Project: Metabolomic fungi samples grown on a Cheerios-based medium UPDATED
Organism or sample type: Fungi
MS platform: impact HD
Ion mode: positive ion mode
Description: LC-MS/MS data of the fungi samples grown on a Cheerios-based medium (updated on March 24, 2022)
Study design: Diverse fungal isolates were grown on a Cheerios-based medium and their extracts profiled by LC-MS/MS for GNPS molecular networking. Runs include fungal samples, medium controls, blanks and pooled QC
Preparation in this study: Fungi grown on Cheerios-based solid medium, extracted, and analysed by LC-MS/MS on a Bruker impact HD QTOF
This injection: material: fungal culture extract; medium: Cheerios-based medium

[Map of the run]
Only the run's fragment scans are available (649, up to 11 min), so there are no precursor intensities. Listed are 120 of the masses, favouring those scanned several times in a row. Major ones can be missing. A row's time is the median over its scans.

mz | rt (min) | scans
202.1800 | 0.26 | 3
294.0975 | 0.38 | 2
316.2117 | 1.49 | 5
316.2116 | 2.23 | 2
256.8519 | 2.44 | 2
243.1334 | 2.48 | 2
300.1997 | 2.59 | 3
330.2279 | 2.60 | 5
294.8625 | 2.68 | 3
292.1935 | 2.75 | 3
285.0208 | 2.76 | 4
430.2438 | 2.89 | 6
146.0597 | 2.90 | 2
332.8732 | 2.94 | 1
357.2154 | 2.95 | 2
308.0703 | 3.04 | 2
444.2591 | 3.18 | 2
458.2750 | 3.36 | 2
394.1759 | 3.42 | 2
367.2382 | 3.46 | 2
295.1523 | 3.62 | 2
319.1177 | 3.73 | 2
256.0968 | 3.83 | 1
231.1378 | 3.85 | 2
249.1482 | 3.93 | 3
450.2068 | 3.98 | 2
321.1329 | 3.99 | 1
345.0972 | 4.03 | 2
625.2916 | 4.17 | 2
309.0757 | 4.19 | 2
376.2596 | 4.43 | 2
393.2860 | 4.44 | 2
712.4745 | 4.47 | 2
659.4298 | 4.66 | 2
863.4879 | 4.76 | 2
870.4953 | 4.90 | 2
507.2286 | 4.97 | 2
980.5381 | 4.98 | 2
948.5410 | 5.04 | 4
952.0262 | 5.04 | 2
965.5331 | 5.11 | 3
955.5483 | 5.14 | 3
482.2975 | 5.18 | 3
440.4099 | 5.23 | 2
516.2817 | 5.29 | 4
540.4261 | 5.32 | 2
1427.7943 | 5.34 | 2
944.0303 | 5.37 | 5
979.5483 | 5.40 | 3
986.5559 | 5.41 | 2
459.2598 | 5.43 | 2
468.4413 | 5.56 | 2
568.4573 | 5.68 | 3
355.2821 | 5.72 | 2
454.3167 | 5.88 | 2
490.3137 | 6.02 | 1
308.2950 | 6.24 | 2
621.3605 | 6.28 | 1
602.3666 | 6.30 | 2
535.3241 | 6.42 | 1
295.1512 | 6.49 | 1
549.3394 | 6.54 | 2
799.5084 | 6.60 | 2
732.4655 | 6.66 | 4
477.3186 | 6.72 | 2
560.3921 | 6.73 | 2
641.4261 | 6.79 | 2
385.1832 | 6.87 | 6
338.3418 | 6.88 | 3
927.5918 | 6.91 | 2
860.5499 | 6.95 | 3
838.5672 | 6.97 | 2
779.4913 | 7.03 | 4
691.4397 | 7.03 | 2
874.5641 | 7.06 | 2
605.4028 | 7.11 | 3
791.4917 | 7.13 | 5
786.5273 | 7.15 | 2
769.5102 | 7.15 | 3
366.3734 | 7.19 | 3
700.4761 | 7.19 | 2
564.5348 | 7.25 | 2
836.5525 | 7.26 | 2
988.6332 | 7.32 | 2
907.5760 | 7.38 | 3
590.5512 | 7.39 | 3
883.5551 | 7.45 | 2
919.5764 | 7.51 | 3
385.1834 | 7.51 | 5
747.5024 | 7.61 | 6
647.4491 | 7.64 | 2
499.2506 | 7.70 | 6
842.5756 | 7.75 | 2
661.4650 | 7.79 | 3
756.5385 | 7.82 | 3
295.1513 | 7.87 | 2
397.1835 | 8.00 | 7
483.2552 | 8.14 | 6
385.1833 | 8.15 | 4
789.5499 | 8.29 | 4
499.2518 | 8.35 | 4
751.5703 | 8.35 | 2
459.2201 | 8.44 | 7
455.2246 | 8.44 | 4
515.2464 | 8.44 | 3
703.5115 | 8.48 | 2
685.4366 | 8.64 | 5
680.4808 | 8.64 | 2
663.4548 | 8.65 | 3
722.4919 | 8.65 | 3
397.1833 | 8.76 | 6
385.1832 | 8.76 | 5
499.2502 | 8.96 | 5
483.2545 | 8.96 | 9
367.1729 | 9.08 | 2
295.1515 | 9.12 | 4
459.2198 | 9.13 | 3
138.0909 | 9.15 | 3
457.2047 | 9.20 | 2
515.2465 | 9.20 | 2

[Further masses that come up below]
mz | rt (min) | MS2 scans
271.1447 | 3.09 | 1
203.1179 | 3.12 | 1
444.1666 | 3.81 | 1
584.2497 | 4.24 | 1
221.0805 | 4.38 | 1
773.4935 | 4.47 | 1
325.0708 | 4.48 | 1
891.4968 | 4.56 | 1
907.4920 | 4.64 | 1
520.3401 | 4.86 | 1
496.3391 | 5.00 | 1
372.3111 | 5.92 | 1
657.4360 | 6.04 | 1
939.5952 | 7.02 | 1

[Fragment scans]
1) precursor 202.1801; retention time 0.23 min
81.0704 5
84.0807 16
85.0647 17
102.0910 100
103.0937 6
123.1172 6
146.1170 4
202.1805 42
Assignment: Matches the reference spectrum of 4-Hydroxy-1-(2-hydroxyethyl)-2,2,6,6-tetramethylpiperidine. Formula C11H23NO2, ion [M+H]+, structure CC1(C)CC(O)CC(C)(C)N1CCO.
Peak assignments: 202.1805 = precursor; 146.1170 = C7H16NO2+ (loss of C4H8); 123.1172 = C9H15+; 102.0910 = C5H12NO+; 85.0647 = C5H9O+; 84.0807 = C5H10N+ tetrahydropyridinium (piperidine type); 81.0704 = C6H9+

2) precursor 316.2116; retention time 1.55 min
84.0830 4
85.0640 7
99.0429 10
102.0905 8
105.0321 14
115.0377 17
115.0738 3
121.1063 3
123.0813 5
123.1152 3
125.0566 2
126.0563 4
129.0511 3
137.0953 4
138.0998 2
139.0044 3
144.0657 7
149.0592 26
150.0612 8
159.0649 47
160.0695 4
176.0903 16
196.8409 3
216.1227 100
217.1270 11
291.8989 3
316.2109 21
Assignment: Tentatively COC(=O)CCC(=O)OCCN1C(C)(C)CC(O)CC1(C)C (C16H29NO5, [M+H]+). Likely class: Fatty Acyls. A better scan would help confirm this.
Chance of each structure for C16H29NO5 [M+H]+: 67% COC(=O)CCC(=O)OCCN1C(C)(C)CC(O)CC1(C)C; 3% C=C(CC(=O)OC)OOCCN1C(C)(C)CC(O)CC1(C)C; 30% not listed
Peak assignments: 316.2109 = precursor; 216.1227 = C10H18NO4+; 176.0903 = C7H14NO4+; 159.0649 = C7H11O4+; 149.0592 = C9H9O2+; 144.0657 = C6H10NO3+; 137.0953 = C9H13O+; 115.0377 = C5H7O3+; 102.0905 = C5H12NO+; 99.0429 = C5H7O2+; 85.0640 = C5H9O+

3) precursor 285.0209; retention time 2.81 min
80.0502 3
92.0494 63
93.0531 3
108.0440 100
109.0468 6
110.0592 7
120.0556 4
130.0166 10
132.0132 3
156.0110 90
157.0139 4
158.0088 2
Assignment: Putatively Sulfachloropyridazine (C10H9ClN4O2S, [M+H]+): Nc1ccc(S(=O)(=O)Nc2ccc(Cl)nn2)cc1. (Benzene and substituted derivatives).
Peak assignments: 156.0110 = C6H6NO2S+ from *S(=O)(=O)c1ccc(N)cc1; 130.0166 = C4H5ClN3+ from *Nc1ccc(Cl)nn1; 120.0556 = C6H6N3+; 110.0592 = C6H8NO+; 108.0440 = C6H6NO+; 92.0494 = C6H6N+ from *c1ccc(N)cc1; 80.0502 = C5H6N+

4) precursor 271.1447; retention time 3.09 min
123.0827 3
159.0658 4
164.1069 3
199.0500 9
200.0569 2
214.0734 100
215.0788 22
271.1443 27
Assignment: C16H18N2O2, seen as [M+H]+. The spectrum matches Quinolactacin A, CCC(C)C1NC(=O)c2c1n(C)c1ccccc1c2=O (MSI level 2). Belongs to Organoheterocyclic compounds > Quinolines and derivatives.
Peak assignments: 271.1443 = precursor; 214.0734 = C12H10N2O2+•; 199.0500 = C11H7N2O2+ (loss of C5H12)

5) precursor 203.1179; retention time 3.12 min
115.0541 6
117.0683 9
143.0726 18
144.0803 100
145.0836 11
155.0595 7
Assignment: Putatively N-Acetyltryptamine (C12H14N2O, [M+H]+): CC(=O)NCCc1c[nH]c2ccccc12. (Organoheterocyclic compounds > Indoles and derivatives).
Peak assignments: 155.0595 = C10H7N2+; 144.0803 = C10H10N+ from *CCc1c[nH]c2ccccc12; 143.0726 = C10H9N+•; 115.0541 = C9H7+ (loss of C3H8N2O)

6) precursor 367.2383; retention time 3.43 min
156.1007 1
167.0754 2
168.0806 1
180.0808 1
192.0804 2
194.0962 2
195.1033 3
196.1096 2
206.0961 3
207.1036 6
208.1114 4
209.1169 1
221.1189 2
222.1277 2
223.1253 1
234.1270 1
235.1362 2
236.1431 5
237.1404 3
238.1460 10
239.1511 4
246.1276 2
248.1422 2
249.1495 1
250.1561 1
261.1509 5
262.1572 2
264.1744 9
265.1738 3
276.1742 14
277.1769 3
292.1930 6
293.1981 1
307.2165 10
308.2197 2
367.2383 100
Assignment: [M+H]+, C23H30N2O2, C=CC(C)(C)c1[nH]c2cccc3c2c1CC1C3C(OC(C)=O)C(C)CN1C, Fumigaclavine C [level 2]. Class: Alkaloids and derivatives / Ergoline and derivatives.
Peak assignments: 367.2383 = precursor; 307.2165 = C21H27N2+ from *C1C(C)CN(C)C2Cc3c(C(C)(C)C=C)[nH]c4cccc(c34)C12; 292.1930 = C20H24N2+•; 276.1742 = C20H22N+ (loss of C3H9NO2); 264.1744 = C19H22N+; 261.1509 = C19H19N+•; 248.1422 = C18H18N+; 238.1460 = C16H18N2+•; 236.1431 = C17H18N+; 234.1270 = C17H16N+; 222.1277 = C16H16N+; 221.1189 = C16H15N+•; 208.1114 = C15H14N+; 207.1036 = C15H13N+•; 206.0961 = C15H12N+; 195.1033 = C14H13N+•; 194.0962 = C14H12N+; 192.0804 = C14H10N+; 180.0808 = C13H10N+; 168.0806 = C12H10N+; 156.1007 = C8H14NO2+

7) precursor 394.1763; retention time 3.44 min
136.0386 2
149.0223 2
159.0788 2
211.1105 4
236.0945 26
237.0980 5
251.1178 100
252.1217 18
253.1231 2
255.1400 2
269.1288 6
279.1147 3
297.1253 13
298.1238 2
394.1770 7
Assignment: Tentatively Fumindoline B, COc1ccc2c(c1)[nH]c1c(C=C(C)C)nc(C(=O)N3CCCC3C(=O)O)cc12 (C22H23N3O4, [M+H]+). Likely class: Harmala alkaloids.
Chance of each structure for C22H23N3O4 [M+H]+: 63% Fumindoline B, COc1ccc2c(c1)[nH]c1c(C=C(C)C)nc(C(=O)N3CCCC3C(=O)O)cc12; 37% not listed
Peak assignments: 394.1770 = precursor; 297.1253 = C20H15N3+•; 251.1178 = C16H15N2O+; 236.0945 = C15H12N2O+•; 211.1105 = C15H15O+

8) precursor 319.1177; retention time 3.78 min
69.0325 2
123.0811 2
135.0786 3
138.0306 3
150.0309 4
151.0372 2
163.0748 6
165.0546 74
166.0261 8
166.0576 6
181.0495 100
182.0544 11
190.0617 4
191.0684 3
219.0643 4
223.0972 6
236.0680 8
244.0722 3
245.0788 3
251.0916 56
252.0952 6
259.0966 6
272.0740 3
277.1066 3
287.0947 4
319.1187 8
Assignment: Putatively Dechlorogriseofulvin (C17H18O6, [M+H]+): COC1=CC(=O)CC(C)C12Oc1cc(OC)cc(OC)c1C2=O. Class: Organoheterocyclic compounds / Benzofurans.
Peak assignments: 319.1187 = precursor; 277.1066 = C15H17O5+ (loss of C2H2O); 259.0966 = C15H15O4+ (loss of C2H4O2); 251.0916 = C13H15O5+ (loss of C4H4O); 219.0643 = C12H11O4+; 181.0495 = C9H9O4+; 165.0546 = C9H9O3+; 163.0748 = C10H11O2+

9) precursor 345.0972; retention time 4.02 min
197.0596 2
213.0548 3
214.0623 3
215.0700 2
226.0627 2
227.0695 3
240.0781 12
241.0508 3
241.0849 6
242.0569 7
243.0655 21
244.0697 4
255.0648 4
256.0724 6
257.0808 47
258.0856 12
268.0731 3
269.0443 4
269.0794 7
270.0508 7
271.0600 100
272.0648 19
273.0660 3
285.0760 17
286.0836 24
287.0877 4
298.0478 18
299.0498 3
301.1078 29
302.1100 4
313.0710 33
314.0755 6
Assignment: Putatively Trypacidin (C18H16O7, [M+H]+): COC(=O)C1=CC(=O)C=C(OC)C12Oc1cc(C)cc(OC)c1C2=O. Compound class: Organoheterocyclic compounds > Benzofurans.
Peak assignments: 286.0836 = C16H14O5+•; 271.0600 = C15H11O5+ (loss of C3H6O2); 269.0794 = C16H13O4+ (loss of C2H4O3); 269.0443 = C15H9O5+ (loss of C3H8O2); 257.0808 = C15H13O4+ (loss of C3H4O3); 255.0648 = C15H11O4+ (loss of C3H6O3); 241.0849 = C15H13O3+; 240.0781 = C15H12O3+•; 227.0695 = C14H11O3+; 213.0548 = C13H9O3+

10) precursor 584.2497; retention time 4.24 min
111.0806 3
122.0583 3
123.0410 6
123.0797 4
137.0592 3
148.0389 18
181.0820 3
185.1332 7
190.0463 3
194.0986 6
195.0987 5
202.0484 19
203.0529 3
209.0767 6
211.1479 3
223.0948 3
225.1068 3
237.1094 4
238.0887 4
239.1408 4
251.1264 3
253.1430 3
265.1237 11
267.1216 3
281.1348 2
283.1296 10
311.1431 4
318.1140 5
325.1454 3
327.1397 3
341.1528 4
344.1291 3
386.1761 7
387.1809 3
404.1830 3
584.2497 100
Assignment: Tentatively Pyripyropene A, CC(=O)OCC1(C)C(OC(C)=O)CCC2(C)C1CC(OC(C)=O)C1(C)Oc3cc(-c4cccnc4)oc(=O)c3C(O)C21 (C31H37NO10, [M+H]+).

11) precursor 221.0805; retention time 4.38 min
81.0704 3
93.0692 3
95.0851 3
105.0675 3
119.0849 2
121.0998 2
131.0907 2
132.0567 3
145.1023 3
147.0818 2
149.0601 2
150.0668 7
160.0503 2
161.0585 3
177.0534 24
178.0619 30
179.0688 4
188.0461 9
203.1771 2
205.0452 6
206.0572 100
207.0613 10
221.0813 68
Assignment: [M+H]+ of C12H12O4; probably Eugenitin, COc1cc2oc(C)cc(=O)c2c(O)c1C or a near isomer. Likely class: Benzopyrans.
Chance of each structure for C12H12O4 [M+H]+: 36% Eugenitin, COc1cc2oc(C)cc(=O)c2c(O)c1C; 6% 2,6-dimethyl-5-methoxyl-7-hydroxylchromone, COc1c(C)c(O)cc2oc(C)cc(=O)c12; 4% Isoeugenitin, COc1cc(O)c2c(=O)cc(C)oc2c1C; 54% not listed
Peak assignments: 221.0813 = precursor; 206.0572 = C11H10O4+•; 179.0688 = C10H11O3+ (loss of C2H2O); 178.0619 = C10H10O3+•; 177.0534 = C10H9O3+ (loss of C2H4O)

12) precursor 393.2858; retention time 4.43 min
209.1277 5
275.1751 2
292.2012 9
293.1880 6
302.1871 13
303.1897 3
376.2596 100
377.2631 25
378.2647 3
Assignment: Tentatively CC(C)(C)C(=O)Nc1cc(NC(=O)C(C)(C)C)cc(NC(=O)C(C)(C)C)c1 (C21H33N3O3, [M+NH4]+). Likely class: Benzene and substituted derivatives.
Chance of each structure for C21H33N3O3 [M+NH4]+: 67% CC(C)(C)C(=O)Nc1cc(NC(=O)C(C)(C)C)cc(NC(=O)C(C)(C)C)c1; 5% N-[3,5-bis(2-methylbutanoylamino)phenyl]-2-methylbutanamide, CCC(C)C(=O)Nc1cc(NC(=O)C(C)CC)cc(NC(=O)C(C)CC)c1; 28% not listed
Peak assignments: 376.2596 = C21H34N3O3+ (loss of NH3); 302.1871 = C19H26O3+•; 292.2012 = C16H26N3O2+; 209.1277 = C11H17N2O2+

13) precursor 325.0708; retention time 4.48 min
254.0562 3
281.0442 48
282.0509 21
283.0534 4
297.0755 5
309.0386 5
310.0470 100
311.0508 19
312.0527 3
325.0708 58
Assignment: C18H12O6, seen as [M+H]+. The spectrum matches Sterigmatocystin, o1c2cccc(O)c2c(=O)c2c(OC)cc3c(c12)C1C=COC1O3 (MSI level 2). Regioisomers cannot be ruled out by MS2. (Sterigmatocystins).
Peak assignments: 325.0708 = precursor; 310.0470 = C17H10O6+•; 309.0386 = C17H9O6+ (loss of CH4); 297.0755 = C17H13O5+ (loss of CO); 282.0509 = C16H10O5+•; 281.0442 = C16H9O5+ (loss of C2H4O)

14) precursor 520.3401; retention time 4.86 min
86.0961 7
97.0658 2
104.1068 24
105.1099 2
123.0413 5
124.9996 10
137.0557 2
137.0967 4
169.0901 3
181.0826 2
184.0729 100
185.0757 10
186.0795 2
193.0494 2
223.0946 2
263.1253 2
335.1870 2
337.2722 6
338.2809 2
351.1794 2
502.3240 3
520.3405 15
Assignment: [M+H]+ of LPC 18:2, C26H50NO7P (rule-based lipid annotation).
Peak assignments: 520.3405 = precursor; 337.2722 = C21H37O3+; 184.0729 = C5H15NO4P+; 124.9996 = C2H6O4P+; 104.1068 = C5H14NO+; 86.0961 = C5H12N+

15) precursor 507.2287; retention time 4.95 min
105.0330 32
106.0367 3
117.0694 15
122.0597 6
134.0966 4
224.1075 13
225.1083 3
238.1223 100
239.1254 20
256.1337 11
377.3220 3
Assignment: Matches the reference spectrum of Asperphenamate. Formula C32H30N2O4, ion [M+H]+, structure O=C(NC(Cc1ccccc1)C(=O)OCC(Cc1ccccc1)NC(=O)c1ccccc1)c1ccccc1. Class: Organic acids and derivatives / Carboxylic acids and derivatives.
Peak assignments: 238.1223 = C16H16NO+ from *CC(Cc1ccccc1)NC(=O)c1ccccc1; 134.0966 = C9H12N+; 122.0597 = C7H8NO+ from *NC(=O)c1ccccc1; 117.0694 = C9H9+; 105.0330 = C7H5O+ benzoyl

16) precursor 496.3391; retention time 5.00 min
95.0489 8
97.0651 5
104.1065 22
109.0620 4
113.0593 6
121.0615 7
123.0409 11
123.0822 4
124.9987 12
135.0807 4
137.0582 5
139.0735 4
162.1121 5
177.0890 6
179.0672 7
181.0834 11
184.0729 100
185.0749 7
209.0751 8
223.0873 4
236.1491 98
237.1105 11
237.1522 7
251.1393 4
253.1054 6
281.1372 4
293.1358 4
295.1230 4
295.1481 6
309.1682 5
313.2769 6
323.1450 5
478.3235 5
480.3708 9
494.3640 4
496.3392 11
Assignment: Level 3: LPC 16:0 | C24H50NO7P | [M+H]+.
Peak assignments: 496.3392 = precursor; 251.1393 = C11H24O4P+; 237.1105 = C13H17O4+; 184.0729 = C5H15NO4P+; 162.1121 = C7H16NO3+; 124.9987 = C2H6O4P+; 113.0593 = C6H9O2+; 104.1065 = C5H14NO+; 97.0651 = C6H9O+; 95.0489 = C6H7O+

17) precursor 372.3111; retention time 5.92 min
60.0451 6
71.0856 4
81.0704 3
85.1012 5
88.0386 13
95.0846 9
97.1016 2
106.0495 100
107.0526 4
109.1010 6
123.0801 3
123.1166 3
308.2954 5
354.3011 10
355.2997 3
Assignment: C21H41NO4, seen as [M+H]+. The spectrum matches Ser-C18:0, CCCCCCCCCCCCCCCCCC(=O)NC(CO)C(=O)O (MSI level 2). Chain, branch and double-bond positions are not determined.
Peak assignments: 123.1166 = C9H15+; 109.1010 = C8H13+; 106.0495 = C3H8NO3+; 97.1016 = C7H13+; 95.0846 = C7H11+; 88.0386 = C3H6NO2+; 85.1012 = C6H13+; 81.0704 = C6H9+

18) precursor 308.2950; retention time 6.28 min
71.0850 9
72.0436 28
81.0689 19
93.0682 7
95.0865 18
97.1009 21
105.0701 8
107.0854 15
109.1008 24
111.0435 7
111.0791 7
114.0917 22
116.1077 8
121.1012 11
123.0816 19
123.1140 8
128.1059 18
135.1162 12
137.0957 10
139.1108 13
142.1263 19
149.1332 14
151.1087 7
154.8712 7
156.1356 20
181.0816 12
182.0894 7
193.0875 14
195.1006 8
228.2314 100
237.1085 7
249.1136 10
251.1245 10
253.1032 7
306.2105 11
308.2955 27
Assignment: Tentatively the lipid FA 20:2 amide (C20H37NO, [M+H]+).
Peak assignments: 308.2955 = precursor; 228.2314 = C14H30NO+ (loss of C6H8); 139.1108 = C9H15O+; 137.0957 = C9H13O+; 135.1162 = C10H15+; 128.1059 = C7H14NO+; 121.1012 = C9H13+; 114.0917 = C6H12NO+; 109.1008 = C8H13+; 107.0854 = C8H11+; 105.0701 = C8H9+; 97.1009 = C7H13+; 81.0689 = C6H9+; 72.0436 = C3H6NO+; 71.0850 = C5H11+

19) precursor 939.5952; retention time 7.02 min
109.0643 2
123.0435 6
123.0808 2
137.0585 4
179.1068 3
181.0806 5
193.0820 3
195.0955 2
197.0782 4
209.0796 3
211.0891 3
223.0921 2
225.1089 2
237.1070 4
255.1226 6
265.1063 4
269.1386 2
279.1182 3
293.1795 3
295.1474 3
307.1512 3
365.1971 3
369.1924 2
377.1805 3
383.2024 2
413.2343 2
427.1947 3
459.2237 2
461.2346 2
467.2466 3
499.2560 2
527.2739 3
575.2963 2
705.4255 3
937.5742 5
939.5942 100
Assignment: Tentatively CC(C)(C)c1cc(CCC(=O)OCC(CO)(COC(=O)CCc2cc(C(C)(C)C)c(O)c(C(C)(C)C)c2)COC(=O)CCc2cc(C(C)(C)C)c(O)c(C(C)(C)C)c2)cc(C(C)(C)C)c1O (C56H84O10, [M+Na]+). Another ion of the same compound would help confirm this.
Peak assignments: 939.5942 = precursor; 575.2963 = C33H44NaO7+; 527.2739 = C32H40NaO5+; 461.2346 = C20H38NaO10+; 427.1947 = C21H31O9+; 383.2024 = C18H32NaO7+; 377.1805 = C17H29O9+; 307.1512 = C15H24NaO5+; 295.1474 = C23H19+; 269.1386 = C14H21O5+; 265.1063 = C14H17O5+; 255.1226 = C13H19O5+; 225.1089 = C10H18NaO4+; 197.0782 = C8H14NaO4+; 193.0820 = C9H14NaO3+; 179.1068 = C11H15O2+; 137.0585 = C8H9O2+; 109.0643 = C7H9O+

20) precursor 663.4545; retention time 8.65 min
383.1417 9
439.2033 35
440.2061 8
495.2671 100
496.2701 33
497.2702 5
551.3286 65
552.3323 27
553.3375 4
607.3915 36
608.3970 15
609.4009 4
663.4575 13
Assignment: Level 2: Tris(2,4-di-tert-butylphenyl)phosphate | C42H63O4P | [M+H]+ | c1(C(C)(C)C)ccc(OP(=O)(Oc2ccc(C(C)(C)C)cc2C(C)(C)C)Oc2ccc(C(C)(C)C)cc2C(C)(C)C)c(C(C)(C)C)c1. (Organic acids and derivatives / Organic phosphoric acids and derivatives).
Peak assignments: 663.4575 = precursor; 551.3286 = C34H48O4P+; 439.2033 = C26H32O4P+

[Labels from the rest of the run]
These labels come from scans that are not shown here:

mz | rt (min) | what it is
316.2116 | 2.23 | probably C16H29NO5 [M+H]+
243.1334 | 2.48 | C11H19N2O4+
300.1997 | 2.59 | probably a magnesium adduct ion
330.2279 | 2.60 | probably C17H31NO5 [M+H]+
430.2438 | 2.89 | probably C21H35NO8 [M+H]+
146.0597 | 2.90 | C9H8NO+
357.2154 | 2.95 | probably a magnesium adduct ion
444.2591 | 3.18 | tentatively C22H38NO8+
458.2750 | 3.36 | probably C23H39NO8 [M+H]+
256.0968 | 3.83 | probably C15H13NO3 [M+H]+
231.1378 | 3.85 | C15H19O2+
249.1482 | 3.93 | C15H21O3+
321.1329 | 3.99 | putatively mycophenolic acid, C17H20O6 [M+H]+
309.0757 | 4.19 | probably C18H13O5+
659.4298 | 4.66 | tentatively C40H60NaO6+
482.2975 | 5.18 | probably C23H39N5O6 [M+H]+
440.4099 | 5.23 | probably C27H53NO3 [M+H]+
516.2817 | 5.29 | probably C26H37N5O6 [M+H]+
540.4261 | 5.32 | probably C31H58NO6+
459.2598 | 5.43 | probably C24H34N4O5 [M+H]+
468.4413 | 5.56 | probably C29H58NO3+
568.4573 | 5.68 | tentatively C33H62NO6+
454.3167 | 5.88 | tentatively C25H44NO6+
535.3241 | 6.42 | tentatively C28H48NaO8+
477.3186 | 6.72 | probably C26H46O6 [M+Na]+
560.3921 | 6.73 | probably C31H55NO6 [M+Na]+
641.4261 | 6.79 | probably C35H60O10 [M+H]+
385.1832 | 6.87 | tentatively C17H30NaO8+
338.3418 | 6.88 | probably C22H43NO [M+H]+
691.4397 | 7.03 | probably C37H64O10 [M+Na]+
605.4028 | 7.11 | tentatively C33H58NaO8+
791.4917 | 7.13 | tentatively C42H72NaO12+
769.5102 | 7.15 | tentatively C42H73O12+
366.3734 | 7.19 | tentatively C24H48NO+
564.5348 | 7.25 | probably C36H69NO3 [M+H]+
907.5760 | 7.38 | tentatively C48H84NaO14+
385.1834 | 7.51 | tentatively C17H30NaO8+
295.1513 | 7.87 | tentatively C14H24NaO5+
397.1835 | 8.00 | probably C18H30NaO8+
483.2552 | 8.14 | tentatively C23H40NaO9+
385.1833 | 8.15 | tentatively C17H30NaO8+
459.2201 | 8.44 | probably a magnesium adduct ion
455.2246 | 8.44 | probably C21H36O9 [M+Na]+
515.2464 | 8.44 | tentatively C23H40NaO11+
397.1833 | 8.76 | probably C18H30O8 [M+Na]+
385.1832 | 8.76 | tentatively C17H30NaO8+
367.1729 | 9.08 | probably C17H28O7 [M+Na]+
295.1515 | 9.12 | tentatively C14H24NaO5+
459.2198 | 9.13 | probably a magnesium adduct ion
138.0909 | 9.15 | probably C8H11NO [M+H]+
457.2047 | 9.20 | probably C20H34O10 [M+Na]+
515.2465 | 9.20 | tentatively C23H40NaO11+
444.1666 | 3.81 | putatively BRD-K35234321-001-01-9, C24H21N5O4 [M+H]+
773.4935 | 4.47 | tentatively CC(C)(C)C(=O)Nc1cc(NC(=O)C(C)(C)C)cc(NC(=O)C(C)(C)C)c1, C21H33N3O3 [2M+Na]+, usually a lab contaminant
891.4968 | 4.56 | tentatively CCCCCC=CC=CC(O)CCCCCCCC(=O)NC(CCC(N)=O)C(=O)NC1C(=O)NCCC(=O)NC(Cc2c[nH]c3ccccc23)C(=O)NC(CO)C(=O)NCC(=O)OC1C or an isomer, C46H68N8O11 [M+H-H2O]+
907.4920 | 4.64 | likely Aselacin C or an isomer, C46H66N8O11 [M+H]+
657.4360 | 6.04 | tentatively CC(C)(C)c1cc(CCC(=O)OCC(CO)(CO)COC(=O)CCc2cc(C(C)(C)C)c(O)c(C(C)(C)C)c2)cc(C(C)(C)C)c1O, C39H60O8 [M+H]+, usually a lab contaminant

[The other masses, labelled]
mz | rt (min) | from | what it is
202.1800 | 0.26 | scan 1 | putatively 4-Hydroxy-1-(2-hydroxyethyl)-2,2,6,6-tetramethylpiperidine, C11H23NO2 [M+H]+, usually a lab contaminant
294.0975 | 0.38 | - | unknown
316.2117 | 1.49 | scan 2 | tentatively COC(=O)CCC(=O)OCCN1C(C)(C)CC(O)CC1(C)C, C16H29NO5 [M+H]+, usually a lab contaminant
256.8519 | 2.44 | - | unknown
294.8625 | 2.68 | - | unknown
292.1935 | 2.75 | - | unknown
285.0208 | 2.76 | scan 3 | putatively Sulfachloropyridazine, C10H9ClN4O2S [M+H]+, often an added standard
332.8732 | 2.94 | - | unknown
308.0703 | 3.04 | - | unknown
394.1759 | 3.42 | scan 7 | tentatively Fumindoline B, C22H23N3O4 [M+H]+
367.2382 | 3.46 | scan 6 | putatively Fumigaclavine C, C23H30N2O2 [M+H]+
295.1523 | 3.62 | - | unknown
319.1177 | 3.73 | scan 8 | putatively Dechlorogriseofulvin, C17H18O6 [M+H]+
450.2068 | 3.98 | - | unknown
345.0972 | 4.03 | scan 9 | putatively Trypacidin, C18H16O7 [M+H]+
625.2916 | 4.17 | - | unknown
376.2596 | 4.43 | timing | probably [M+H]+ of the molecule that gives 393.2860 (C21H33N3O3), usually a lab contaminant
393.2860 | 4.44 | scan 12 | tentatively CC(C)(C)C(=O)Nc1cc(NC(=O)C(C)(C)C)cc(NC(=O)C(C)(C)C)c1, C21H33N3O3 [M+NH4]+, usually a lab contaminant
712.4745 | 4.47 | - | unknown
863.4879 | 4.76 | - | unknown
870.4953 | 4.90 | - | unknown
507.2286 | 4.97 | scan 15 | putatively Asperphenamate, C32H30N2O4 [M+H]+
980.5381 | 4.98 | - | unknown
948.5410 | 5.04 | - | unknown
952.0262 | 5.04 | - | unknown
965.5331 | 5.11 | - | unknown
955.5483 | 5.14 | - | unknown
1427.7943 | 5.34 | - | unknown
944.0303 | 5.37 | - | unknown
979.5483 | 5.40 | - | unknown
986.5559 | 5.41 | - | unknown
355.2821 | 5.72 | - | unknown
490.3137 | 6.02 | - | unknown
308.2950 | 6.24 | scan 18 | tentatively FA 20:2 amide, C20H37NO [M+H]+
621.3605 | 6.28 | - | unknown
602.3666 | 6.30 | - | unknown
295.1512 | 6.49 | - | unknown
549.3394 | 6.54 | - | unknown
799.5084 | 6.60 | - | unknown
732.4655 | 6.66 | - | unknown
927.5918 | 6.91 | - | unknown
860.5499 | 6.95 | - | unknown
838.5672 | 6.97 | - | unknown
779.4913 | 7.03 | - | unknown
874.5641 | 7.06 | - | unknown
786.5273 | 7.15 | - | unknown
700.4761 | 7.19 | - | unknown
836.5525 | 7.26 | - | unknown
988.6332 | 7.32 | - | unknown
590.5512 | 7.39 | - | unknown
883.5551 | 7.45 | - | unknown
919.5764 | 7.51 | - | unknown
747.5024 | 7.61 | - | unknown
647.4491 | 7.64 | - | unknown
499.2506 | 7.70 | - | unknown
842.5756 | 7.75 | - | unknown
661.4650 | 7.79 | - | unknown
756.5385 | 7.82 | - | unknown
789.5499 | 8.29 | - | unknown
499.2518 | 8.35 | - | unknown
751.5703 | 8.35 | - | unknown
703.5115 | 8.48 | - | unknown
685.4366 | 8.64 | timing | probably [M+Na]+ of the molecule that gives 663.4548 (putatively Tris(2,4-di-tert-butylphenyl)phosphate), usually a lab contaminant
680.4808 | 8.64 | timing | probably [M+NH4]+ of the molecule that gives 663.4548 (putatively Tris(2,4-di-tert-butylphenyl)phosphate), usually a lab contaminant
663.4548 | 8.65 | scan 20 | putatively Tris(2,4-di-tert-butylphenyl)phosphate, C42H63O4P [M+H]+, usually a lab contaminant
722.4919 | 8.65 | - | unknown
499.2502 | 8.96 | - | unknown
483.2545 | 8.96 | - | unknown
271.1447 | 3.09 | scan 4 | putatively Quinolactacin A, C16H18N2O2 [M+H]+
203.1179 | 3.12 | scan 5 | putatively N-Acetyltryptamine, C12H14N2O [M+H]+
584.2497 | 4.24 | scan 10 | tentatively Pyripyropene A, C31H37NO10 [M+H]+
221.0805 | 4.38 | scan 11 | likely Eugenitin or an isomer, C12H12O4 [M+H]+
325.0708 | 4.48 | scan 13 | putatively Sterigmatocystin, C18H12O6 [M+H]+
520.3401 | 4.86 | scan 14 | LPC 18:2, C26H50NO7P [M+H]+
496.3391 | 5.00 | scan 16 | LPC 16:0, C24H50NO7P [M+H]+
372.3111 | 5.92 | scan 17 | putatively Ser-C18:0 or an isomer, C21H41NO4 [M+H]+
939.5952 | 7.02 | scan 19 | tentatively CC(C)(C)c1cc(CCC(=O)OCC(CO)(COC(=O)CCc2cc(C(C)(C)C)c(O)c(C(C)(C)C)c2)COC(=O)CCc2cc(C(C)(C)C)c(O)c(C(C)(C)C)c2)cc(C(C)(C)C)c1O, C56H84O10 [M+Na]+, usually a lab contaminant

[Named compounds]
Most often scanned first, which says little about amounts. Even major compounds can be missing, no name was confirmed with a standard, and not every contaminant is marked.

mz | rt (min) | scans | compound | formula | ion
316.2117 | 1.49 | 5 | tentatively COC(=O)CCC(=O)OCCN1C(C)(C)CC(O)CC1(C)C, usually a lab contaminant | C16H29NO5 | [M+H]+
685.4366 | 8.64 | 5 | putatively Tris(2,4-di-tert-butylphenyl)phosphate, usually a lab contaminant | C42H63O4P | probably [M+Na]+
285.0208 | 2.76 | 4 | putatively Sulfachloropyridazine, often an added standard | C10H9ClN4O2S | [M+H]+
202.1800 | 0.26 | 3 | putatively 4-Hydroxy-1-(2-hydroxyethyl)-2,2,6,6-tetramethylpiperidine, usually a lab contaminant | C11H23NO2 | [M+H]+
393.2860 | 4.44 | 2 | tentatively CC(C)(C)C(=O)Nc1cc(NC(=O)C(C)(C)C)cc(NC(=O)C(C)(C)C)c1, usually a lab contaminant | C21H33N3O3 | [M+NH4]+
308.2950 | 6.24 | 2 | tentatively FA 20:2 amide | C20H37NO | [M+H]+
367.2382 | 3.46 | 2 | putatively Fumigaclavine C | C23H30N2O2 | [M+H]+
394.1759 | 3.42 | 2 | tentatively Fumindoline B | C22H23N3O4 | [M+H]+
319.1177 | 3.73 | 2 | putatively Dechlorogriseofulvin | C17H18O6 | [M+H]+
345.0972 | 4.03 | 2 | putatively Trypacidin | C18H16O7 | [M+H]+
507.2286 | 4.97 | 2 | putatively Asperphenamate | C32H30N2O4 | [M+H]+
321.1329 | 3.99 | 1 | putatively mycophenolic acid | C17H20O6 | [M+H]+
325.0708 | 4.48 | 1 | putatively Sterigmatocystin | C18H12O6 | [M+H]+
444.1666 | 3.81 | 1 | putatively BRD-K35234321-001-01-9 | C24H21N5O4 | [M+H]+
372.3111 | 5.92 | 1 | putatively Ser-C18:0 or an isomer | C21H41NO4 | [M+H]+
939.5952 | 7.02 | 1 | tentatively CC(C)(C)c1cc(CCC(=O)OCC(CO)(COC(=O)CCc2cc(C(C)(C)C)c(O)c(C(C)(C)C)c2)COC(=O)CCc2cc(C(C)(C)C)c(O)c(C(C)(C)C)c2)cc(C(C)(C)C)c1O, usually a lab contaminant | C56H84O10 | [M+Na]+
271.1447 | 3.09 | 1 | putatively Quinolactacin A | C16H18N2O2 | [M+H]+
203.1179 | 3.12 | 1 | putatively N-Acetyltryptamine | C12H14N2O | [M+H]+
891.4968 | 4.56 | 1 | tentatively CCCCCC=CC=CC(O)CCCCCCCC(=O)NC(CCC(N)=O)C(=O)NC1C(=O)NCCC(=O)NC(Cc2c[nH]c3ccccc23)C(=O)NC(CO)C(=O)NCC(=O)OC1C or an isomer | C46H68N8O11 | [M+H-H2O]+
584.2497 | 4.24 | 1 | tentatively Pyripyropene A | C31H37NO10 | [M+H]+
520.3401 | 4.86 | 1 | LPC 18:2 | C26H50NO7P | [M+H]+
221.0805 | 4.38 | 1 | likely Eugenitin or an isomer | C12H12O4 | [M+H]+
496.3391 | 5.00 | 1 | LPC 16:0 | C24H50NO7P | [M+H]+
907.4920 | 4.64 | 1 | likely Aselacin C or an isomer | C46H66N8O11 | [M+H]+
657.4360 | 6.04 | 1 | tentatively CC(C)(C)c1cc(CCC(=O)OCC(CO)(CO)COC(=O)CCc2cc(C(C)(C)C)c(O)c(C(C)(C)C)c2)cc(C(C)(C)C)c1O, usually a lab contaminant | C39H60O8 | [M+H]+